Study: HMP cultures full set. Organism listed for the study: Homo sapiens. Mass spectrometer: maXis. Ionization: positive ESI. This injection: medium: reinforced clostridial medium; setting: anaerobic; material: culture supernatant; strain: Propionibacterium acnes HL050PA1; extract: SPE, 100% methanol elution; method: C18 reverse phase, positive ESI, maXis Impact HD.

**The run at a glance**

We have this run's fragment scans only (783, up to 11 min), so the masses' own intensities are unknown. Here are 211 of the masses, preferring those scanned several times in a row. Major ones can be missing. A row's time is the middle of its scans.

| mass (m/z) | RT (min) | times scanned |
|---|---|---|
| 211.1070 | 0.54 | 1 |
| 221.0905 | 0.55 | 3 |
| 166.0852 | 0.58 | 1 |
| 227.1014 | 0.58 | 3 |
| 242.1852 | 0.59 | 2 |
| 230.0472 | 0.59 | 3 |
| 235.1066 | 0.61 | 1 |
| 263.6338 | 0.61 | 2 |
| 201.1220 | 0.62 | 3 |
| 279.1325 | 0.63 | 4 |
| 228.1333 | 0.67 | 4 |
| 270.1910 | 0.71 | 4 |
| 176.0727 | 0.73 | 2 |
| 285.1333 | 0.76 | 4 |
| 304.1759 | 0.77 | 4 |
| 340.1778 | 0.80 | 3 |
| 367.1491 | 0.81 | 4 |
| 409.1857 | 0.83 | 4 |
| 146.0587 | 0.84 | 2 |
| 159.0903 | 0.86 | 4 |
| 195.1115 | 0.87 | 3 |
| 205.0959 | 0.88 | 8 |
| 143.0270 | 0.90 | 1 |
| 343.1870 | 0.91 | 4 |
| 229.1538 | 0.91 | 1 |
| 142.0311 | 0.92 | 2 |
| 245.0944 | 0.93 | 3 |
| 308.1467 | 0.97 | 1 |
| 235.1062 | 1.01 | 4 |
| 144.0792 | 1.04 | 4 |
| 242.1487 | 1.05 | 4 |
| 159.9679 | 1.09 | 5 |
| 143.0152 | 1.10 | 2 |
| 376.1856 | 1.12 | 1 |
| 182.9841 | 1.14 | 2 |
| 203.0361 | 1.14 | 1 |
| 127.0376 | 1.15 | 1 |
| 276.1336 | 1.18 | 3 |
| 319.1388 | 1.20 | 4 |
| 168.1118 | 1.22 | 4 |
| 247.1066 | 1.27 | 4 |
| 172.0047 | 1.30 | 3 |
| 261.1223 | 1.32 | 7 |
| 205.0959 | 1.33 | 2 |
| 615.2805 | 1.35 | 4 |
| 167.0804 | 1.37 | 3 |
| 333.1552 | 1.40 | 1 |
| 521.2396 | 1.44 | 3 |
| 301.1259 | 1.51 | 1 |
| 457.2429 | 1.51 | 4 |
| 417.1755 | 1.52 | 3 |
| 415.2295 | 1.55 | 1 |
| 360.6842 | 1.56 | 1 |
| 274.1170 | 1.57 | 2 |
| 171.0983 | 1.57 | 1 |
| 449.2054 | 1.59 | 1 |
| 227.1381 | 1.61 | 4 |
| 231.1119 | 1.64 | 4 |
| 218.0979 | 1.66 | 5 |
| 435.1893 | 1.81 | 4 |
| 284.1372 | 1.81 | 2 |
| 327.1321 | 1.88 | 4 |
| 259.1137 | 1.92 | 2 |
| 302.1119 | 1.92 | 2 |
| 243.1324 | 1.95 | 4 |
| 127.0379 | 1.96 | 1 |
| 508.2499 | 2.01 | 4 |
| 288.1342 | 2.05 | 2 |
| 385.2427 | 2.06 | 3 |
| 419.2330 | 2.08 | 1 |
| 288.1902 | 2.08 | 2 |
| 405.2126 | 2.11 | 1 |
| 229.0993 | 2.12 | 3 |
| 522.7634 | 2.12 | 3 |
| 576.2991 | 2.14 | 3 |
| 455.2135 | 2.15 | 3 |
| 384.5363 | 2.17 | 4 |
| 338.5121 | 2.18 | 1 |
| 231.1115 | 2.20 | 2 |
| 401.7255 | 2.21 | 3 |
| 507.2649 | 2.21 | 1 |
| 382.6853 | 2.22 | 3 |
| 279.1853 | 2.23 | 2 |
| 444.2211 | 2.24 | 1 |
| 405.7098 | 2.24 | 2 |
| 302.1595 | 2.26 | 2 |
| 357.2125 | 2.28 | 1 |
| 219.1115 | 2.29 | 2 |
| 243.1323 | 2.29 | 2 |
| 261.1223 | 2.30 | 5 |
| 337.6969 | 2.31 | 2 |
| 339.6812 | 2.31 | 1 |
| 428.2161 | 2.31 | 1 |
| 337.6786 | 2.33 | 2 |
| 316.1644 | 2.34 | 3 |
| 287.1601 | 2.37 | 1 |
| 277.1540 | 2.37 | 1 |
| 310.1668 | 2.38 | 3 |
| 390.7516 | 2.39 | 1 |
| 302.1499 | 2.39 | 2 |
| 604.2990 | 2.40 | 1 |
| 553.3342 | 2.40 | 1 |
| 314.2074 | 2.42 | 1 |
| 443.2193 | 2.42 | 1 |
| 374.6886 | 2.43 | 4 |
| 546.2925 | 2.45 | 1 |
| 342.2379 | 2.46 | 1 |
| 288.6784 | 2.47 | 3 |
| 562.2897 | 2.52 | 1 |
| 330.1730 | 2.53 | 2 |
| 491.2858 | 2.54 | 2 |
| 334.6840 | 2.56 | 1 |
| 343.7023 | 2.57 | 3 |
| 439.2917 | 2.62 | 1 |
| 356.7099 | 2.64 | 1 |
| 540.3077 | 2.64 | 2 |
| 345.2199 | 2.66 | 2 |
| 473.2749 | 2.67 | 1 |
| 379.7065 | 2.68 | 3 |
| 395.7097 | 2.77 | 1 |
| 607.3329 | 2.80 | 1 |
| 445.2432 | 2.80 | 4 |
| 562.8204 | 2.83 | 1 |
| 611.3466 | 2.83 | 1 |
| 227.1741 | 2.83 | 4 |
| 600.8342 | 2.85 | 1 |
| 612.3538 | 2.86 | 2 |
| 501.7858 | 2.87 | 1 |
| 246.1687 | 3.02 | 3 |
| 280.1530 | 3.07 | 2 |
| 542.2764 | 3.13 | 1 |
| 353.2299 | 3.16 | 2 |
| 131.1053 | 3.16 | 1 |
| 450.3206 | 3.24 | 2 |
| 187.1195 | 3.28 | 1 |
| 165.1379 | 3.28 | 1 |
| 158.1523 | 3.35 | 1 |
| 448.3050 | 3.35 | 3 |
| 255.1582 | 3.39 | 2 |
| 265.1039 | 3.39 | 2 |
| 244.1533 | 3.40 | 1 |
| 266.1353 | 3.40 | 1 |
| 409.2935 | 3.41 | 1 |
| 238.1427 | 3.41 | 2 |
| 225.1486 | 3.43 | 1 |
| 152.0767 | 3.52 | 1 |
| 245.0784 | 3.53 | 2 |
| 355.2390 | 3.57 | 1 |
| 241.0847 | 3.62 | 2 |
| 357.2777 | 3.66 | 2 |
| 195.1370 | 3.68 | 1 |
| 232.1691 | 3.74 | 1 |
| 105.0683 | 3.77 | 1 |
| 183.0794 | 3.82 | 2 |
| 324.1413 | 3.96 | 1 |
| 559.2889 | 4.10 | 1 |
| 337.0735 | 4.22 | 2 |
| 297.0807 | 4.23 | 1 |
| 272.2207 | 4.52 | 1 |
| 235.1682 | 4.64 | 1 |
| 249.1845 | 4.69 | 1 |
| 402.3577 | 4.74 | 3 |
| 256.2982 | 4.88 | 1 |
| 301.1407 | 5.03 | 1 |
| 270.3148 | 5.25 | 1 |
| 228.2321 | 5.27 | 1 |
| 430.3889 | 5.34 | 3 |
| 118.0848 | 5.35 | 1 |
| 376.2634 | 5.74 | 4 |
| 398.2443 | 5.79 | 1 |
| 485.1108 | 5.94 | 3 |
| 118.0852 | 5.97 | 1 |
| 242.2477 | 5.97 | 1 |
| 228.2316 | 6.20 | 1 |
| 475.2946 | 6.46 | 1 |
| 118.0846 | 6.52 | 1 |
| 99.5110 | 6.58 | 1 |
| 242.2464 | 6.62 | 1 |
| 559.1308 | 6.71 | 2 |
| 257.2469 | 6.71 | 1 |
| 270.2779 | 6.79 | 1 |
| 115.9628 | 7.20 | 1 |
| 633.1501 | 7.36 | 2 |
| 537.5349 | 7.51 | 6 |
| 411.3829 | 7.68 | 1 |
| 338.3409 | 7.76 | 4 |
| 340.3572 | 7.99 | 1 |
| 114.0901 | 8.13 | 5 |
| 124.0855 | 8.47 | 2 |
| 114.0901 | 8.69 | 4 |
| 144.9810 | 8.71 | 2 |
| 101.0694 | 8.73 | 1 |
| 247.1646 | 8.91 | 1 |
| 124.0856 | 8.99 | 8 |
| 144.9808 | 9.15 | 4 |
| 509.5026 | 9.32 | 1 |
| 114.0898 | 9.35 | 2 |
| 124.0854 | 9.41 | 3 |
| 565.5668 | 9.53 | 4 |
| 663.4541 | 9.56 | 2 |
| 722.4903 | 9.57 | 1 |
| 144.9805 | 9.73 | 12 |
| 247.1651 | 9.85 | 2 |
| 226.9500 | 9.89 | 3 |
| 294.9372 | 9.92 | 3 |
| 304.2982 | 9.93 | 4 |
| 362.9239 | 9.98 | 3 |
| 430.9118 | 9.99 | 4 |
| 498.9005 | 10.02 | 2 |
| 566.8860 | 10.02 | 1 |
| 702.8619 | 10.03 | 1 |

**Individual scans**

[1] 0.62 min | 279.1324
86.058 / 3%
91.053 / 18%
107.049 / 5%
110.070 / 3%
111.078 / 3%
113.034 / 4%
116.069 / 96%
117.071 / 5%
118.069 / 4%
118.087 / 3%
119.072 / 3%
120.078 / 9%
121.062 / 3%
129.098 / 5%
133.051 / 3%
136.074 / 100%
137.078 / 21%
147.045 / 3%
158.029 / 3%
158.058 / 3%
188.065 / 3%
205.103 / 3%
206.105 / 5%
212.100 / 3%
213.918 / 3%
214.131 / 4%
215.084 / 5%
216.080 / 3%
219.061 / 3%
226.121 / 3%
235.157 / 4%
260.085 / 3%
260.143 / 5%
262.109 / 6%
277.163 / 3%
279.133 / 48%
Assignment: C14H18N2O4, [M+H]+: tyrosyl-proline or an isomer (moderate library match). NC(Cc1ccc(O)cc1)C(=O)N1CCCC1C(=O)O. Compound class: Organic acids and derivatives / Carboxylic acids and derivatives.
Assigned peaks:
- 279.133 precursor
- 136.074 C8H10NO+
- 116.069 C5H10NO2+
- 91.053 C7H7+

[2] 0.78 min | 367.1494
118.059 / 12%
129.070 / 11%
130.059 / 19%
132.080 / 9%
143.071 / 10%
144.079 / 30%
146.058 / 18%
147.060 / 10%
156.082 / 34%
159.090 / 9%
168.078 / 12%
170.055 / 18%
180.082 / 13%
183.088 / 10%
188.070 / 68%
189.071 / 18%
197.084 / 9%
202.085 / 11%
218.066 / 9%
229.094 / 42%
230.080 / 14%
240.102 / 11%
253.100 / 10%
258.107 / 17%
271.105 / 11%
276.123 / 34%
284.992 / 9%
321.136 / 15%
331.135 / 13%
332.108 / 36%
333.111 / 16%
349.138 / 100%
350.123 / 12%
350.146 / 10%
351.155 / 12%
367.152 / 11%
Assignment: [M+H]+ of C17H22N2O7; probably 1-beta-D-Glucopyranosyl-L-tryptophan, NC(Cc1cn(C2OC(CO)C(O)C(O)C2O)c2ccccc12)C(=O)O or a near isomer.
Assigned peaks:
- 367.152 precursor
- 350.146 C17H22N2O6+•
- 350.123 C17H20NO7+ (loss of NH3)
- 349.138 C17H21N2O6+ (loss of H2O)
- 276.123 C15H18NO4+ (loss of C2H5NO3)
- 271.105 C12H17NO6+•
- 258.107 C12H18O6+•
- 240.102 C15H14NO2+
- 230.080 C13H12NO3+
- 229.094 C10H15NO5+•
- 218.066 C8H12NO6+
- 202.085 C12H12NO2+
- 188.070 C11H10NO2+
- 168.078 C9H12O3+•
- 132.080 C9H10N+
- 129.070 C10H9+

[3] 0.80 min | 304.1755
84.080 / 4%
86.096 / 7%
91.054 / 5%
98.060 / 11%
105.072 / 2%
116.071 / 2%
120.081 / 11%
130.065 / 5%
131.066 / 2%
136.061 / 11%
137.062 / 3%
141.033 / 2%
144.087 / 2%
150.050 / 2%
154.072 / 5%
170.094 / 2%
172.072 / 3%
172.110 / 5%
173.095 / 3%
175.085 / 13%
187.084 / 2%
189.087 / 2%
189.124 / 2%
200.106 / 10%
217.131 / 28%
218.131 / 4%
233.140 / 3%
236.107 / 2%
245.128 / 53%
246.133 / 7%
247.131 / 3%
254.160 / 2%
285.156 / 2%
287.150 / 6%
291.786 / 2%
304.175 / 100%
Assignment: [M+H]+ of C15H21N5O2; probably N=C(N)NCCCC1NC(=O)C(Cc2ccccc2)NC1=O or a near isomer. Class: Carboxylic acids and derivatives.
Assigned peaks:
- 304.175 precursor
- 287.150 C15H19N4O2+ (loss of NH3)
- 254.160 C11H20N5O2+ (loss of C4H2)
- 245.128 C14H17N2O2+ (loss of CH5N3)
- 233.140 C12H17N4O+ (loss of C3H5NO)
- 217.131 C11H15N5+•
- 200.106 C13H14NO+
- 173.095 C12H13O+
- 154.072 C5H8N5O+
- 136.061 C5H6N5+
- 130.065 C9H8N+
- 120.081 C8H10N+
- 116.071 C5H10NO2+
- 98.060 C5H8NO+
- 91.054 C7H7+
- 86.096 C5H12N+
- 84.080 C5H10N+

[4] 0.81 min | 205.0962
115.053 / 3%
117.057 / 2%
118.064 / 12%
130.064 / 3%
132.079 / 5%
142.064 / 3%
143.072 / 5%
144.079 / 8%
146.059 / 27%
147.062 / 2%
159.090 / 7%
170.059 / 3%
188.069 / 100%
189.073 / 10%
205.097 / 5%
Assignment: Putatively Tryptophan (C11H12N2O2, [M+H]+): NC(Cc1c[nH]c2ccccc12)C(=O)O The spectrum does not separate it from O=C(O)CNCc1c[nH]c2ccccc12. Class: Indoles and derivatives.
Assigned peaks:
- 205.097 precursor
- 188.069 C11H10NO2+ (loss of NH3)
- 170.059 C11H8NO+ (loss of H2O + NH3)
- 159.090 C10H11N2+ (loss of CH2O2)
- 146.059 C9H8NO+ (loss of C2H5NO)
- 144.079 C10H10N+ (loss of CH3NO2)
- 142.064 C10H8N+ (loss of CH5NO2)
- 132.079 C9H10N+ (loss of C2H3NO2)
- 130.064 C9H8N+ (loss of C2H5NO2)
- 118.064 C8H8N+ (loss of C3H5NO2)
- 115.053 C9H7+ (loss of C2H6N2O2)

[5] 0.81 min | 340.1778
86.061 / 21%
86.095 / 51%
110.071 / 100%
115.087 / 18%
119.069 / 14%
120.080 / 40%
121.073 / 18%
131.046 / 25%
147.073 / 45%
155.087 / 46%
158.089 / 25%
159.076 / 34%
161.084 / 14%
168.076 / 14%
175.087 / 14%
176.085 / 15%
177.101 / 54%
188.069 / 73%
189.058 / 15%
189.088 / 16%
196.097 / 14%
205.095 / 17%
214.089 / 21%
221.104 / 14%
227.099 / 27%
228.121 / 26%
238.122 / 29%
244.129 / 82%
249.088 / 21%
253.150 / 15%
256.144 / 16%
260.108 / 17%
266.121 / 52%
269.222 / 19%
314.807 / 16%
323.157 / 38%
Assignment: Tentatively Alogliptin, Cn1c(=O)cc(N2CCCC(N)C2)n(Cc2ccccc2C#N)c1=O (C18H21N5O2, [M+H]+). A better scan would help confirm this.
Assigned peaks:
- 256.144 C15H18N3O+ (loss of C3H4N2O)
- 249.088 C15H11N3O+•
- 238.122 C16H16NO+
- 221.104 C10H13N4O2+
- 196.097 C13H12N2+•
- 189.088 C10H11N3O+•
- 188.069 C11H10NO2+
- 177.101 C10H13N2O+
- 175.087 C10H11N2O+
- 168.076 C7H10N3O2+
- 161.084 C10H11NO+•
- 120.080 C8H10N+
- 115.087 C5H11N2O+
- 110.071 C5H8N3+
- 86.095 C5H12N+
- 86.061 C4H8NO+
Candidates for C18H21N5O2 [M+H]+, with the chance of each:
- Alogliptin, Cn1c(=O)cc(N2CCCC(N)C2)n(Cc2ccccc2C#N)c1=O 0.56
- other 0.44

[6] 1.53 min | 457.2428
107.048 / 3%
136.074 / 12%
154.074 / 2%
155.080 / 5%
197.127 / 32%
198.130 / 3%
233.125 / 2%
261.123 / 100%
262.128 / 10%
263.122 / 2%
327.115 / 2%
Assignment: [M+H]+ of C24H32N4O5; a weak lead is Mabetailiamide, CC(C)C1NC(=O)C2CCCN2C(=O)C(Cc2ccc(O)cc2)NC(=O)C2CCCN2C1=O or something close to it. Class: Carboxylic acids and derivatives.
Assigned peaks:
- 261.123 C14H17N2O3+
- 197.127 C10H17N2O2+

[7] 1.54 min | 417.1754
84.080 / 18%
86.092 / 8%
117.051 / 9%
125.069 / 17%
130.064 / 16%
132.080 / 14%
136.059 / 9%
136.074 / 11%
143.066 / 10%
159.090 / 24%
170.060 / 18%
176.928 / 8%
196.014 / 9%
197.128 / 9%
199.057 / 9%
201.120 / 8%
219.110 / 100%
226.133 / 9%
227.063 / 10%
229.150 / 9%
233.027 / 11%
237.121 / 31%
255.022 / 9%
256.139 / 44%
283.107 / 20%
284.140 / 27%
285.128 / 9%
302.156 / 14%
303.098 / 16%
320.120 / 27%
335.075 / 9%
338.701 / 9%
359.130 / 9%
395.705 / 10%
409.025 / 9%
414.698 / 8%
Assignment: [M+H]+ of C20H24N4O6; probably O=C(O)CC(NC(=O)C(Cc1c[nH]c2ccccc12)NC(=O)C1CCCN1)C(=O)O or a near isomer. A better scan would help confirm this.
Assigned peaks:
- 303.098 C15H15N2O5+
- 283.107 C16H15N2O3+
- 256.139 C12H20N2O4+•
- 237.121 C12H17N2O3+
- 226.133 C14H16N3+
- 197.128 C10H17N2O2+
- 170.060 C11H8NO+
- 136.074 C6H8N4+•
- 136.059 C4H10NO4+
- 132.080 C9H10N+
- 130.064 C9H8N+
- 84.080 C5H10N+

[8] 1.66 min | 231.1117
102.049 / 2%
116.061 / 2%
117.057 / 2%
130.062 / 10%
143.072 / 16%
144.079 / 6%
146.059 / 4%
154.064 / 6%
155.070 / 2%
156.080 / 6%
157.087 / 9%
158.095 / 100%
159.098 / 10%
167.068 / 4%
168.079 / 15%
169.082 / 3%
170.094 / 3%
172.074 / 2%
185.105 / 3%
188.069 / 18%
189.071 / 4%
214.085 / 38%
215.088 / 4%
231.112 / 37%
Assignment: [M+H]+ of Tetrahydroharman-3-carboxylic acid (C13H14N2O2); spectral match. CC1NC(C(=O)O)Cc2c1[nH]c1ccccc21 Regioisomers cannot be ruled out by MS2. (Alkaloids and derivatives / Harmala alkaloids).
Assigned peaks:
- 231.112 precursor
- 214.085 C13H12NO2+ (loss of NH3)
- 188.069 C11H10NO2+ (loss of C2H5N)
- 172.074 C11H10NO+ (loss of C2H5NO)
- 168.079 C12H10N+ (loss of CH5NO2)
- 158.095 C11H12N+ (loss of C2H3NO2)
- 156.080 C11H10N+ (loss of C2H5NO2)
- 154.064 C11H8N+ (loss of C2H7NO2)
- 146.059 C9H8NO+ (loss of C4H7NO)
- 144.079 C10H10N+ (loss of C3H5NO2)
- 143.072 C10H9N+•

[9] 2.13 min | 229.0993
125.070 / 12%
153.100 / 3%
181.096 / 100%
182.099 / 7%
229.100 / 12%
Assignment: [M+H]+ of C10H16N2O2S; a weak lead is cyclo(methionylpropyl), CSCCC1NC(=O)C2CCCN2C1=O or something close to it.
Assigned peaks:
- 229.100 precursor
- 181.096 C9H13N2O2+ (loss of CH4S)
- 125.070 C6H9N2O+

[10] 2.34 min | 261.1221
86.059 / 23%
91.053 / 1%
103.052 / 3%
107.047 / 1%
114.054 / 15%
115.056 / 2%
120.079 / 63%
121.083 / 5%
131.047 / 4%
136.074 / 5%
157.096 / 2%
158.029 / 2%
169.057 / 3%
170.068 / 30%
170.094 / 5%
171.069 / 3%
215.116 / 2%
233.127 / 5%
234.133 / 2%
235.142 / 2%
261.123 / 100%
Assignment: Formula C14H16N2O3, ion [M+H]+. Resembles cyclo(Phe-4-Hyp) (C1C(O)CN2C(=O)C(Cc3ccccc3)NC(=O)C12) but not peak for peak; possibly an isomer. Belongs to Carboxylic acids and derivatives.
Assigned peaks:
- 261.123 precursor
- 233.127 C13H17N2O2+ (loss of CO)
- 215.116 C13H15N2O+ (loss of CH2O2)
- 170.068 C7H10N2O3+•
- 120.079 C8H10N+
- 114.054 C5H8NO2+

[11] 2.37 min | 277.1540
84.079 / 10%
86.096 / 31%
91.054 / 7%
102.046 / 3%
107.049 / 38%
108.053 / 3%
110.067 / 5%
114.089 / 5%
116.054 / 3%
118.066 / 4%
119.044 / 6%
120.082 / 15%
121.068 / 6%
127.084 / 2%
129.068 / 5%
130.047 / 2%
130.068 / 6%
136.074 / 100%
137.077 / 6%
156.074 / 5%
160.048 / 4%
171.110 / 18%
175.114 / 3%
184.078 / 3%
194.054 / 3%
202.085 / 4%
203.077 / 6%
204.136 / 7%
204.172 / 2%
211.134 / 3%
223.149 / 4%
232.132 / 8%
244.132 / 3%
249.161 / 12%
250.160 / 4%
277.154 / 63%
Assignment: Level 3: C15H20N2O3 | [M+H]+ | Cyclo(Tyr-Leu) or isomer | CC(C)CC1NC(=O)C(Cc2ccc(O)cc2)NC1=O. Class: Carboxylic acids and derivatives.
Assigned peaks:
- 277.154 precursor
- 232.132 C14H18NO2+ (loss of CH3NO)
- 204.136 C13H18NO+ (loss of C2H3NO2)
- 136.074 C8H10NO+
- 119.044 C3H7N2O3+
- 118.066 C8H8N+
- 107.049 C7H7O+
- 91.054 C7H7+
- 86.096 C5H12N+
- 84.079 C5H10N+

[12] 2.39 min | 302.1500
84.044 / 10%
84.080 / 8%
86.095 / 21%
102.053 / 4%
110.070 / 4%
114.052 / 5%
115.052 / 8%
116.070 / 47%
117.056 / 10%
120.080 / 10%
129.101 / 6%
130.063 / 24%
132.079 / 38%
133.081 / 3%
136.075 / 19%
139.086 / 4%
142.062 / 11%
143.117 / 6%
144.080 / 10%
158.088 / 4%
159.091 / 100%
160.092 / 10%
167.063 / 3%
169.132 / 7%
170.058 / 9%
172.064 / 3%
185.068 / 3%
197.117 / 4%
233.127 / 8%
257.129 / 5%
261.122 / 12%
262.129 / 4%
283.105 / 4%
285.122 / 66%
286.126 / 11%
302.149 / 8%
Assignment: [M+H]+ of C16H19N3O3; probably trp-pro, NC(Cc1c[nH]c2ccccc12)C(=O)N1CCCC1C(=O)O or a near isomer. Class: Carboxylic acids and derivatives.
Assigned peaks:
- 302.149 precursor
- 285.122 C16H17N2O3+ (loss of NH3)
- 261.122 C14H17N2O3+ (loss of C2H3N)
- 257.129 C15H17N2O2+ (loss of CH3NO)
- 233.127 C13H17N2O2+ (loss of C3H3NO)
- 170.058 C11H8NO+
- 159.091 C10H11N2+
- 144.080 C10H10N+
- 143.117 C7H15N2O+
- 139.086 C7H11N2O+
- 136.075 C8H10NO+
- 129.101 C6H13N2O+
- 120.080 C8H10N+
- 117.056 C8H7N+•
- 116.070 C5H10NO2+
- 110.070 C5H8N3+
- 102.053 C4H8NO2+
- 86.095 C5H12N+
- 84.080 C5H10N+
- 84.044 C4H6NO+

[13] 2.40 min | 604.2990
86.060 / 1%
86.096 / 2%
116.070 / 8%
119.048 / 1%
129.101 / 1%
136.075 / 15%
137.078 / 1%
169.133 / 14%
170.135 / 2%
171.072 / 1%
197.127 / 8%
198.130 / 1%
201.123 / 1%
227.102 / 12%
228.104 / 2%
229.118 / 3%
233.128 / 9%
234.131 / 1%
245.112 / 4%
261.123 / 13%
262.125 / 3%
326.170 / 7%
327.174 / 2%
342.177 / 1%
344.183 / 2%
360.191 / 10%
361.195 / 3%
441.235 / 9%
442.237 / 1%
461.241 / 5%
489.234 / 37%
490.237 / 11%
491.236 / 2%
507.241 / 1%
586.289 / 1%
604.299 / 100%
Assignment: [M+H]+ of C29H41N5O9; probably beta-casochemotide-1, CC(C)C(NC(=O)C1CCCN1C(=O)C(N)Cc1ccc(O)cc1)C(=O)NC(CCC(=O)O)C(=O)N1CCCC1C(=O)O or a near isomer. Class: Polypeptides.
Assigned peaks:
- 604.299 precursor
- 489.234 C24H33N4O7+
- 360.191 C19H26N3O4+
- 326.170 C15H24N3O5+
- 261.123 C14H17N2O3+
- 245.112 C10H17N2O5+
- 233.128 C13H17N2O2+
- 229.118 C10H17N2O4+
- 227.102 C10H15N2O4+
- 197.127 C10H17N2O2+
- 169.133 C9H17N2O+
- 136.075 C8H10NO+
- 116.070 C5H10NO2+
- 86.096 C5H12N+

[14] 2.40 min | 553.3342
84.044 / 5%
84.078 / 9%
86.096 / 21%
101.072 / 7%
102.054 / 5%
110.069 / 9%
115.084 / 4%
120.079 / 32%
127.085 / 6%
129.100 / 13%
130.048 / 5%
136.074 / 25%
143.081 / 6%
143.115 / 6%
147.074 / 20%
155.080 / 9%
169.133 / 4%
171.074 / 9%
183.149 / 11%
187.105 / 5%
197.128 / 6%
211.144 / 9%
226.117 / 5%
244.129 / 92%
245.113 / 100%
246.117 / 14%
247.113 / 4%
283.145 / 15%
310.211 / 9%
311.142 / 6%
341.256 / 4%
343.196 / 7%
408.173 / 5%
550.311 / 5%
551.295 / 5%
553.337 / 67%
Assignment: [M+H]+ of C26H44N6O7; a weak lead is CC(C)CC(N)C(=O)N1CCCC1C(=O)NC(C(=O)N1CCCC1C(=O)NC(CCC(N)=O)C(=O)O)C(C)C or something close to it.
Assigned peaks:
- 553.337 precursor
- 408.173 C19H26N3O7+
- 343.196 C15H27N4O5+
- 310.211 C16H28N3O3+
- 283.145 C17H19N2O2+
- 247.113 C7H15N6O4+
- 244.129 C10H18N3O4+
- 211.144 C11H19N2O2+
- 197.128 C10H17N2O2+
- 183.149 C10H19N2O+
- 169.133 C9H17N2O+
- 143.081 C6H11N2O2+
- 136.074 C8H10NO+
- 120.079 C8H10N+
- 86.096 C5H12N+
- 84.044 C4H6NO+

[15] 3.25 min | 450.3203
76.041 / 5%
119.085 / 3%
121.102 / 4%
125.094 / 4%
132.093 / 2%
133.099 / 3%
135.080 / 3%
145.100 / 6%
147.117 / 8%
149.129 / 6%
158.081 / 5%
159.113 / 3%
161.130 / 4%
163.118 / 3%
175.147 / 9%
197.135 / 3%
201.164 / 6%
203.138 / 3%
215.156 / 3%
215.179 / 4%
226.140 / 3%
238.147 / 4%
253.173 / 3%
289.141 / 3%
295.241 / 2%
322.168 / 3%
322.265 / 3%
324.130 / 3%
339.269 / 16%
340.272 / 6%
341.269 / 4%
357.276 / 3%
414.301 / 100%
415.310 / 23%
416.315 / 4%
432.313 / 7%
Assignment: Level 3: C26H43NO5 | [M+H]+ | Glycoursodeoxycholic acid or isomer | CC(CCC(=O)NCC(=O)O)C1CCC2C3C(O)CC4CC(O)CCC4(C)C3CCC12C The spectrum does not separate it from glycodeoxycholic acid (CC(CCC(=O)NCC(=O)O)C1CCC2C3CCC4CC(O)CCC4(C)C3CC(O)C12C). Compound class: Steroids and steroid derivatives.
Assigned peaks:
- 432.313 C26H42NO4+ (loss of H2O)
- 414.301 C26H40NO3+ (loss of 2 H2O)
- 339.269 C24H35O+
- 215.179 C16H23+
- 201.164 C15H21+
- 175.147 C13H19+
- 158.081 C7H12NO3+

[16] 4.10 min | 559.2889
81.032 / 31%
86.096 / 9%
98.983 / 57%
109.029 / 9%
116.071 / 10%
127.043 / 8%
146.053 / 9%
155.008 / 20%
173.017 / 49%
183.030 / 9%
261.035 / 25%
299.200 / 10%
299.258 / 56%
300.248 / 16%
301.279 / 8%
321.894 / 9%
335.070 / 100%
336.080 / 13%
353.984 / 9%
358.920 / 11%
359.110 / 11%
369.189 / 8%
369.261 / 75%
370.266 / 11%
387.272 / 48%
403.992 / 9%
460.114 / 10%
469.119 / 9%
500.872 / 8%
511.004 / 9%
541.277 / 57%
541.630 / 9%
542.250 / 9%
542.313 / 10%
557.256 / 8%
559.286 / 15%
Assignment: Likely the lipid LPI 15:0 (C24H47O12P, [M+H]+).
Assigned peaks:
- 559.286 precursor
- 541.277 C24H46O11P+ (loss of H2O)
- 387.272 C21H39O6+
- 369.261 C21H37O5+
- 359.110 C12H24O10P+
- 335.070 C9H20O11P+
- 299.258 C18H35O3+
- 299.200 C20H27O2+
- 183.030 C8H7O5+
- 109.029 C6H5O2+
- 98.983 H4O4P+
- 81.032 C5H5O+

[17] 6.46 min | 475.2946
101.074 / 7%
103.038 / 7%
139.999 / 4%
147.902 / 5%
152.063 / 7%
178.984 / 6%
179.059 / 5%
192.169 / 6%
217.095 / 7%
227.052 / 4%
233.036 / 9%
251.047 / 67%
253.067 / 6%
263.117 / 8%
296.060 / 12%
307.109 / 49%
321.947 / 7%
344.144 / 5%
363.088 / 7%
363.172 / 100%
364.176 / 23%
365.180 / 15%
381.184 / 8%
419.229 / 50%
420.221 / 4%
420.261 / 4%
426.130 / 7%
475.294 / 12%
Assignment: Tentatively bis(2,4-ditert-butylphenyl) hydrogen phosphate, CC(C)(C)c1ccc(OP(=O)(O)Oc2ccc(C(C)(C)C)cc2C(C)(C)C)c(C(C)(C)C)c1 (C28H43O4P, [M+H]+). A better scan would help confirm this.
Assigned peaks:
- 475.294 precursor
- 363.172 C20H28O4P+
- 307.109 C16H20O4P+
Candidates for C28H43O4P [M+H]+, with the chance of each:
- bis(2,4-ditert-butylphenyl) hydrogen phosphate, CC(C)(C)c1ccc(OP(=O)(O)Oc2ccc(C(C)(C)C)cc2C(C)(C)C)c(C(C)(C)C)c1 0.53
- bis(3,5-ditert-butylphenyl) hydrogen phosphate, CC(C)(C)c1cc(OP(=O)(O)Oc2cc(C(C)(C)C)cc(C(C)(C)C)c2)cc(C(C)(C)C)c1 0.03
- other 0.44

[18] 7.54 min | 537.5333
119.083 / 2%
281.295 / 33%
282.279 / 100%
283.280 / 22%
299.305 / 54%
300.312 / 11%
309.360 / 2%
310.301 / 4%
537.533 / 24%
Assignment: [M+H]+ of C34H68N2O2; a weak lead is N-[2-(hexadecanoylamino)ethyl]hexadecanamide, CCCCCCCCCCCCCCCC(=O)NCCNC(=O)CCCCCCCCCCCCCCC or something close to it. Class: Fatty Acyls.
Assigned peaks:
- 537.533 precursor
- 299.305 C18H39N2O+
- 282.279 C18H36NO+
- 281.295 C18H37N2+

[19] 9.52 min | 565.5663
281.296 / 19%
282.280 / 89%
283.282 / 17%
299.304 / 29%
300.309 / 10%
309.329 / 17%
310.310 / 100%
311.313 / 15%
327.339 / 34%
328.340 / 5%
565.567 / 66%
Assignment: [M+H]+ of C36H72N2O2; probably N-[2-(hexadecanoylamino)ethyl]octadecanamide, CCCCCCCCCCCCCCCCCC(=O)NCCNC(=O)CCCCCCCCCCCCCCC or a near isomer. Class: Fatty Acyls. A better scan would help confirm this.
Assigned peaks:
- 565.567 precursor
- 310.310 C20H40NO+
- 299.304 C18H39N2O+
- 282.280 C18H36NO+
- 281.296 C18H37N2+

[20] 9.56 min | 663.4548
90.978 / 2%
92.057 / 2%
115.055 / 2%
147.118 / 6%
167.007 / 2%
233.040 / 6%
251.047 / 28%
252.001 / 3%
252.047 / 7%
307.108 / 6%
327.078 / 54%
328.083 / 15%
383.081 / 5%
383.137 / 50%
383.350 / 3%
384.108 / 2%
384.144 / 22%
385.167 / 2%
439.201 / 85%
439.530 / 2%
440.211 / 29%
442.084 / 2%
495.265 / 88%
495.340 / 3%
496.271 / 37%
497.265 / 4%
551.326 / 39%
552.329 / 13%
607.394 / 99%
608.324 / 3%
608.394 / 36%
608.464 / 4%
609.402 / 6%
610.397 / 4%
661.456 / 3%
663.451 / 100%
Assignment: [M+H]+, C42H63O4P, CC(C)(C)c1ccc(OP(=O)(Oc2ccc(C(C)(C)C)cc2C(C)(C)C)Oc2ccc(C(C)(C)C)cc2C(C)(C)C)c(C(C)(C)C)c1, Tris(2,4-di-tert-butylphenyl)phosphate [level 2]. (Organic acids and derivatives / Organic phosphoric acids and derivatives).
Assigned peaks:
- 663.451 precursor
- 609.402 C38H58O4P+ (loss of C4H6)
- 608.394 C38H57O4P+•
- 607.394 C38H56O4P+ (loss of C4H8)
- 551.326 C34H48O4P+
- 495.265 C30H40O4P+
- 440.211 C26H33O4P+•
- 439.201 C26H32O4P+
- 383.137 C22H24O4P+

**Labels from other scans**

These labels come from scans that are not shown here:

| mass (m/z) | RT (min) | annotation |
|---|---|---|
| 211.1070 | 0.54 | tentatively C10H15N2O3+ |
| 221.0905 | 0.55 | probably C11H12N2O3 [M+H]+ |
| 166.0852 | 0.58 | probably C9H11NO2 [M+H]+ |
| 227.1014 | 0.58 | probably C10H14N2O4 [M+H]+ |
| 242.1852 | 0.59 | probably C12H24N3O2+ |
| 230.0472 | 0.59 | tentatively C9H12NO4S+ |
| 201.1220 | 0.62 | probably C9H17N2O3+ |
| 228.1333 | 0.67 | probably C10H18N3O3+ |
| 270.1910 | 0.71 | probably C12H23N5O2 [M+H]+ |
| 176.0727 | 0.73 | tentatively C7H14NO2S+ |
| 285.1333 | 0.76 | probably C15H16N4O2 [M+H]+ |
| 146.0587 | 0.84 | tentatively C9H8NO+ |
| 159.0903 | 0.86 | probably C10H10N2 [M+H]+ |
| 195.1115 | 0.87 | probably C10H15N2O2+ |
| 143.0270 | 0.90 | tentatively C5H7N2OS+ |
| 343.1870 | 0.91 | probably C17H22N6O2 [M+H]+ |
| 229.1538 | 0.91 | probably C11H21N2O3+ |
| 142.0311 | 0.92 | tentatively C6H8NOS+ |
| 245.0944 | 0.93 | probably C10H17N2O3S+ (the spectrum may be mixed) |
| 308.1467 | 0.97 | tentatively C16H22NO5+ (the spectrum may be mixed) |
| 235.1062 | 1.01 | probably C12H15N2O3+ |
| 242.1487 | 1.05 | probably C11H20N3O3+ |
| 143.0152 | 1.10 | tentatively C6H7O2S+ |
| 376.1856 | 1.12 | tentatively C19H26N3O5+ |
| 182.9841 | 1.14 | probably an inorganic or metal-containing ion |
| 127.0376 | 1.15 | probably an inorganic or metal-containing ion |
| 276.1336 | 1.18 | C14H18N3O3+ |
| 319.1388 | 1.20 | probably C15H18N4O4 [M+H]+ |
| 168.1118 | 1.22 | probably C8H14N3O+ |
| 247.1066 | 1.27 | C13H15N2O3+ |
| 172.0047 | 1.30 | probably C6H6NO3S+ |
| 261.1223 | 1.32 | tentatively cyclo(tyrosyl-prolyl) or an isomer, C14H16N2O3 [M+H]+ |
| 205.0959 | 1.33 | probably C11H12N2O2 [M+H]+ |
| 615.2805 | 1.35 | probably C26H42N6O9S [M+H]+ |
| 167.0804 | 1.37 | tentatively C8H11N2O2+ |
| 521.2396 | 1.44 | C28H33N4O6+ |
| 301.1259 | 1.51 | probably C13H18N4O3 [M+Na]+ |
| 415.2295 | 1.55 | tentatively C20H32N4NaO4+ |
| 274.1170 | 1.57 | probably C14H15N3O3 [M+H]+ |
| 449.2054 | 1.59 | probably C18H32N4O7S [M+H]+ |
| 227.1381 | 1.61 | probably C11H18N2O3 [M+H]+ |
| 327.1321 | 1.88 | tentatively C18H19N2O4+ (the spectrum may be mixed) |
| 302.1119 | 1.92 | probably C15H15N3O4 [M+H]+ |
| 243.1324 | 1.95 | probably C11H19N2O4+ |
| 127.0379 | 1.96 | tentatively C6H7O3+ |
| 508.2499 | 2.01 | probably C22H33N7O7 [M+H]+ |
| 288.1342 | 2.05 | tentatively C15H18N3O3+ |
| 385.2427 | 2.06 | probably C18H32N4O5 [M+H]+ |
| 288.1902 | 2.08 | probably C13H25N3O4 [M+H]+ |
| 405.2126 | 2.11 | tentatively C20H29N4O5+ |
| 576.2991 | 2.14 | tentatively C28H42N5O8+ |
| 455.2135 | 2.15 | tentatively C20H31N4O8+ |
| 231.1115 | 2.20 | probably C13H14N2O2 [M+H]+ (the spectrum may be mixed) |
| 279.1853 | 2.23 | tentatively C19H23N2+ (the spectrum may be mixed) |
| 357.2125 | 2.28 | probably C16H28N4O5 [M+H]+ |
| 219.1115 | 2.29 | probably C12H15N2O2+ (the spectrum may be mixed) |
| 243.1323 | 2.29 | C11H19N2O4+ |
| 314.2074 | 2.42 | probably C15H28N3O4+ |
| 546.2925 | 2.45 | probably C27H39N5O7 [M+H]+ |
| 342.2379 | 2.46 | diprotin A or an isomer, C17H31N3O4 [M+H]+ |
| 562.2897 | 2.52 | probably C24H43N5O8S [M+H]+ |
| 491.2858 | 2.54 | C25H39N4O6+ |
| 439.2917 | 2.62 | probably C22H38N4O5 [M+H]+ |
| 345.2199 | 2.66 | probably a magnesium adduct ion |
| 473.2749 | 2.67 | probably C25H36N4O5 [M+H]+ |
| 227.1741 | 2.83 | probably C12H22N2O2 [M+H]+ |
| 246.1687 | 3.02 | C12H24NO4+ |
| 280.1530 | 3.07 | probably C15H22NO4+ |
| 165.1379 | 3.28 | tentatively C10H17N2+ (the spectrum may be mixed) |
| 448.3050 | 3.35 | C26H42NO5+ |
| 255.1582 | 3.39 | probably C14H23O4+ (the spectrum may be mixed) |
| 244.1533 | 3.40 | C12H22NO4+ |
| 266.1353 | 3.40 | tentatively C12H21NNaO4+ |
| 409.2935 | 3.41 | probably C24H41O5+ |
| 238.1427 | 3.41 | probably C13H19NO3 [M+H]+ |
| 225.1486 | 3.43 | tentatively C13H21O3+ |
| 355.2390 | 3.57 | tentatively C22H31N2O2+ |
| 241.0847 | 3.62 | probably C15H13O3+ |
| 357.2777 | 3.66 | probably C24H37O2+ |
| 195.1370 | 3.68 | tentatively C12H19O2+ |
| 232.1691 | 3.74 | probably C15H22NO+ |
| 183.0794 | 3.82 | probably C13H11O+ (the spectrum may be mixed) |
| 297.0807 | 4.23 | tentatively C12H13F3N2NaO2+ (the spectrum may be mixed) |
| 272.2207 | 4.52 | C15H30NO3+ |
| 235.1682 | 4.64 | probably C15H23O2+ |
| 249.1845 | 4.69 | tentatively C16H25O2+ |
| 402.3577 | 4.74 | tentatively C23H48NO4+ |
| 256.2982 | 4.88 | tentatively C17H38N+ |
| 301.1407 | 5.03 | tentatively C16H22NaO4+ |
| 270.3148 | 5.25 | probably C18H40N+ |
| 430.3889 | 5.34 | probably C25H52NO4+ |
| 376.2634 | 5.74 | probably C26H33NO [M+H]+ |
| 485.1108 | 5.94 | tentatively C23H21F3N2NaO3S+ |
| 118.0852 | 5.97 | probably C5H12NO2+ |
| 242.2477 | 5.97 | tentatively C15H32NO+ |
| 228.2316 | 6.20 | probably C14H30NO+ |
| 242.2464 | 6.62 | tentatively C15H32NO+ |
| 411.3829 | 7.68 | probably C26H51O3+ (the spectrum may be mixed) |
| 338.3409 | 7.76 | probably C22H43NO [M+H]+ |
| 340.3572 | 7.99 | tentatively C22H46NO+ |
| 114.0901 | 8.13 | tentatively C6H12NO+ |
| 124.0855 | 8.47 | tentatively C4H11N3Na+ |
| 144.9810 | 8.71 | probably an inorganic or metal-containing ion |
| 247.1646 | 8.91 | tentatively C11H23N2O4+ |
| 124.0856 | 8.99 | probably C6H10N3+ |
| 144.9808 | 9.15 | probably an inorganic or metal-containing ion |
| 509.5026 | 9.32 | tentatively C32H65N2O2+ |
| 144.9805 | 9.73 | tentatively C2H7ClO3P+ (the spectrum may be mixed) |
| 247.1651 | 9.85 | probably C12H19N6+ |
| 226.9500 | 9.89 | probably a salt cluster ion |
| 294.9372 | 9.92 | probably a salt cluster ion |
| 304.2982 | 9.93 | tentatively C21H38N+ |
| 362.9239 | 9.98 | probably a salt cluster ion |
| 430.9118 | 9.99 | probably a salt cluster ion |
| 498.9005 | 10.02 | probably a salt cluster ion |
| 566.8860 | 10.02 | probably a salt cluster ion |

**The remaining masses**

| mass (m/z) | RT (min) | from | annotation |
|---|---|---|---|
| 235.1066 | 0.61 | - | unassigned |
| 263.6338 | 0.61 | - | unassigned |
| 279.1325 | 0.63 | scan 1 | tentatively tyrosyl-proline or an isomer, C14H18N2O4 [M+H]+ |
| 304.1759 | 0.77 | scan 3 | likely N=C(N)NCCCC1NC(=O)C(Cc2ccccc2)NC1=O or an isomer, C15H21N5O2 [M+H]+ |
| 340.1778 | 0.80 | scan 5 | tentatively Alogliptin, C18H21N5O2 [M+H]+ |
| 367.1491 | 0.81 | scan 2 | likely 1-beta-D-Glucopyranosyl-L-tryptophan or an isomer, C17H22N2O7 [M+H]+ |
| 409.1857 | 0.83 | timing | probably [2M+H]+ of the molecule that gives 205.0959 (putatively Tryptophan or an isomer) |
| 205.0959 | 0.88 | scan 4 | putatively Tryptophan or an isomer, C11H12N2O2 [M+H]+ |
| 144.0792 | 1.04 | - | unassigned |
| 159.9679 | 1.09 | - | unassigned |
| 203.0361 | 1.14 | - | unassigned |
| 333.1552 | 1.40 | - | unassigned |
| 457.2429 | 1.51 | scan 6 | tentatively Mabetailiamide or an isomer, C24H32N4O5 [M+H]+ |
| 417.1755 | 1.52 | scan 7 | likely O=C(O)CC(NC(=O)C(Cc1c[nH]c2ccccc12)NC(=O)C1CCCN1)C(=O)O or an isomer, C20H24N4O6 [M+H]+ |
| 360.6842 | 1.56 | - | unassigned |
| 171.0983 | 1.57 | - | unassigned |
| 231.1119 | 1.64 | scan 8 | putatively Tetrahydroharman-3-carboxylic acid, C13H14N2O2 [M+H]+ |
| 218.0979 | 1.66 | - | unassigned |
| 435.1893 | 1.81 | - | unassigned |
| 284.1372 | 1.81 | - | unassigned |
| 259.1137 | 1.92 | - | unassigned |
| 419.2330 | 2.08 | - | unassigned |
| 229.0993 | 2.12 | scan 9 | tentatively cyclo(methionylpropyl) or an isomer, C10H16N2O2S [M+H]+ |
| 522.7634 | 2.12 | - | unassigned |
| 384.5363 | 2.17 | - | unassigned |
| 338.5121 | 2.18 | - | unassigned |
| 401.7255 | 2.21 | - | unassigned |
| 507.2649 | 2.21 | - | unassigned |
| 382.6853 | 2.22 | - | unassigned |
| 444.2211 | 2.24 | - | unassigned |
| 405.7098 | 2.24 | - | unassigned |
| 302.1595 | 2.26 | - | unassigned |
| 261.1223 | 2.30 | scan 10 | tentatively cyclo(Phe-4-Hyp) or an isomer, C14H16N2O3 [M+H]+ |
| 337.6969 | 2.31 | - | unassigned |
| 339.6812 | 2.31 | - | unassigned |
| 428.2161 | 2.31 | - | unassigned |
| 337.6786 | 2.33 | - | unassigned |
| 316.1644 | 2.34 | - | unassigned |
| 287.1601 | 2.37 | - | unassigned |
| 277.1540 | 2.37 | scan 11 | tentatively Cyclo(Tyr-Leu) or an isomer, C15H20N2O3 [M+H]+ |
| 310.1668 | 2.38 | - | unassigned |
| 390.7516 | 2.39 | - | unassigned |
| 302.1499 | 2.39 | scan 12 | likely trp-pro or an isomer, C16H19N3O3 [M+H]+ |
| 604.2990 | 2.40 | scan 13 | likely beta-casochemotide-1 or an isomer, C29H41N5O9 [M+H]+ |
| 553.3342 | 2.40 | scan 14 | tentatively CC(C)CC(N)C(=O)N1CCCC1C(=O)NC(C(=O)N1CCCC1C(=O)NC(CCC(N)=O)C(=O)O)C(C)C or an isomer, C26H44N6O7 [M+H]+ |
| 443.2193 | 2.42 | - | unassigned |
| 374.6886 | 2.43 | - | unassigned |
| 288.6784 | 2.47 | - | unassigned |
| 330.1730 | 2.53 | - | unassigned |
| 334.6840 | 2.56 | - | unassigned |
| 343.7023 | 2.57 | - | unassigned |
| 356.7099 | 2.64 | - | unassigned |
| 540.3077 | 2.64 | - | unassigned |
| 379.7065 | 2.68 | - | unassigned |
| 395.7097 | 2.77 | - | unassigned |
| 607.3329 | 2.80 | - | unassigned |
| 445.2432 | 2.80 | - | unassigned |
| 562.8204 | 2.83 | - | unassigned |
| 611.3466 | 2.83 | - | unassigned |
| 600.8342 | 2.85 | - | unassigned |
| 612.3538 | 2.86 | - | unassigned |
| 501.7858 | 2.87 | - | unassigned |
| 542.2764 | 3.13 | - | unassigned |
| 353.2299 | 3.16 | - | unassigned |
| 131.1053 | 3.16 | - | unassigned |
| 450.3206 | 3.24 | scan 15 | tentatively Glycoursodeoxycholic acid or an isomer, C26H43NO5 [M+H]+ |
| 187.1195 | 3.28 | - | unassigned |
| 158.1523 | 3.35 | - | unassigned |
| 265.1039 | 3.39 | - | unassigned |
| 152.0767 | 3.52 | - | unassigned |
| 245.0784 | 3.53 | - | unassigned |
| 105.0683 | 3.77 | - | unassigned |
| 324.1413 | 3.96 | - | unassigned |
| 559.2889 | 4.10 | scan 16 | likely LPI 15:0, C24H47O12P [M+H]+ |
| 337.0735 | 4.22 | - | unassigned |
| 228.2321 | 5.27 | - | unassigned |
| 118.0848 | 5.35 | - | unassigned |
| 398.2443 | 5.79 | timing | probably [M+Na]+ of the molecule that gives 376.2634 (C26H33NO) |
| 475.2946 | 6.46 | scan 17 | tentatively bis(2,4-ditert-butylphenyl) hydrogen phosphate, C28H43O4P [M+H]+, usually a lab contaminant |
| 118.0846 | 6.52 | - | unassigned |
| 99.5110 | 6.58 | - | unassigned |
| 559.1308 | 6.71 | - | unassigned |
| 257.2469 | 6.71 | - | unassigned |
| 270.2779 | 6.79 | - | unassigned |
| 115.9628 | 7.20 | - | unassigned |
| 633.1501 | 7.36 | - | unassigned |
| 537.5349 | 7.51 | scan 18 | tentatively N-[2-(hexadecanoylamino)ethyl]hexadecanamide or an isomer, C34H68N2O2 [M+H]+, usually a lab contaminant |
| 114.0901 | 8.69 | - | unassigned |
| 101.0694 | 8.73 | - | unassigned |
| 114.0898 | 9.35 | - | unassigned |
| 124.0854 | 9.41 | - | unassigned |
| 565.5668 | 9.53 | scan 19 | likely N-[2-(hexadecanoylamino)ethyl]octadecanamide or an isomer, C36H72N2O2 [M+H]+, usually a lab contaminant |
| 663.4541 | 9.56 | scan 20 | putatively Tris(2,4-di-tert-butylphenyl)phosphate, C42H63O4P [M+H]+, usually a lab contaminant |
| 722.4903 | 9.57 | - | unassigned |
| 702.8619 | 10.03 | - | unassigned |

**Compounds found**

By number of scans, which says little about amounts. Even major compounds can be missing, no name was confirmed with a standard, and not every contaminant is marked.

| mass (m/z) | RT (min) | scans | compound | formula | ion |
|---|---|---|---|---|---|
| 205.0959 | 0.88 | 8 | putatively Tryptophan or an isomer | C11H12N2O2 | [M+H]+ |
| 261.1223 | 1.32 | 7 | tentatively cyclo(tyrosyl-prolyl) or an isomer | C14H16N2O3 | [M+H]+ |
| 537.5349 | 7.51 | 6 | tentatively N-[2-(hexadecanoylamino)ethyl]hexadecanamide or an isomer, usually a lab contaminant | C34H68N2O2 | [M+H]+ |
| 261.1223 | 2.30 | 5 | tentatively cyclo(Phe-4-Hyp) or an isomer | C14H16N2O3 | [M+H]+ |
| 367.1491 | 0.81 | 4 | likely 1-beta-D-Glucopyranosyl-L-tryptophan or an isomer | C17H22N2O7 | [M+H]+ |
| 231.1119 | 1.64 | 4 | putatively Tetrahydroharman-3-carboxylic acid | C13H14N2O2 | [M+H]+ |
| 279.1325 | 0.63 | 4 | tentatively tyrosyl-proline or an isomer | C14H18N2O4 | [M+H]+ |
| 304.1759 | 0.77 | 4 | likely N=C(N)NCCCC1NC(=O)C(Cc2ccccc2)NC1=O or an isomer | C15H21N5O2 | [M+H]+ |
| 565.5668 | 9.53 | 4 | likely N-[2-(hexadecanoylamino)ethyl]octadecanamide or an isomer, usually a lab contaminant | C36H72N2O2 | [M+H]+ |
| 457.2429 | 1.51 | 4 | tentatively Mabetailiamide or an isomer | C24H32N4O5 | [M+H]+ |
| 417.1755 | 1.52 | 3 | likely O=C(O)CC(NC(=O)C(Cc1c[nH]c2ccccc12)NC(=O)C1CCCN1)C(=O)O or an isomer | C20H24N4O6 | [M+H]+ |
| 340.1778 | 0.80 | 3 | tentatively Alogliptin | C18H21N5O2 | [M+H]+ |
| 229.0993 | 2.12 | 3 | tentatively cyclo(methionylpropyl) or an isomer | C10H16N2O2S | [M+H]+ |
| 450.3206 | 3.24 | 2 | tentatively Glycoursodeoxycholic acid or an isomer | C26H43NO5 | [M+H]+ |
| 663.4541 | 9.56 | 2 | putatively Tris(2,4-di-tert-butylphenyl)phosphate, usually a lab contaminant | C42H63O4P | [M+H]+ |
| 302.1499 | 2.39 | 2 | likely trp-pro or an isomer | C16H19N3O3 | [M+H]+ |
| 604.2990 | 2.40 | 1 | likely beta-casochemotide-1 or an isomer | C29H41N5O9 | [M+H]+ |
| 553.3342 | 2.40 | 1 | tentatively CC(C)CC(N)C(=O)N1CCCC1C(=O)NC(C(=O)N1CCCC1C(=O)NC(CCC(N)=O)C(=O)O)C(C)C or an isomer | C26H44N6O7 | [M+H]+ |
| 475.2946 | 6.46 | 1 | tentatively bis(2,4-ditert-butylphenyl) hydrogen phosphate, usually a lab contaminant | C28H43O4P | [M+H]+ |
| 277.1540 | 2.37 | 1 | tentatively Cyclo(Tyr-Leu) or an isomer | C15H20N2O3 | [M+H]+ |
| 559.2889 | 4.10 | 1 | likely LPI 15:0 | C24H47O12P | [M+H]+ |
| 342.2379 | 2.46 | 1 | diprotin A or an isomer | C17H31N3O4 | [M+H]+ |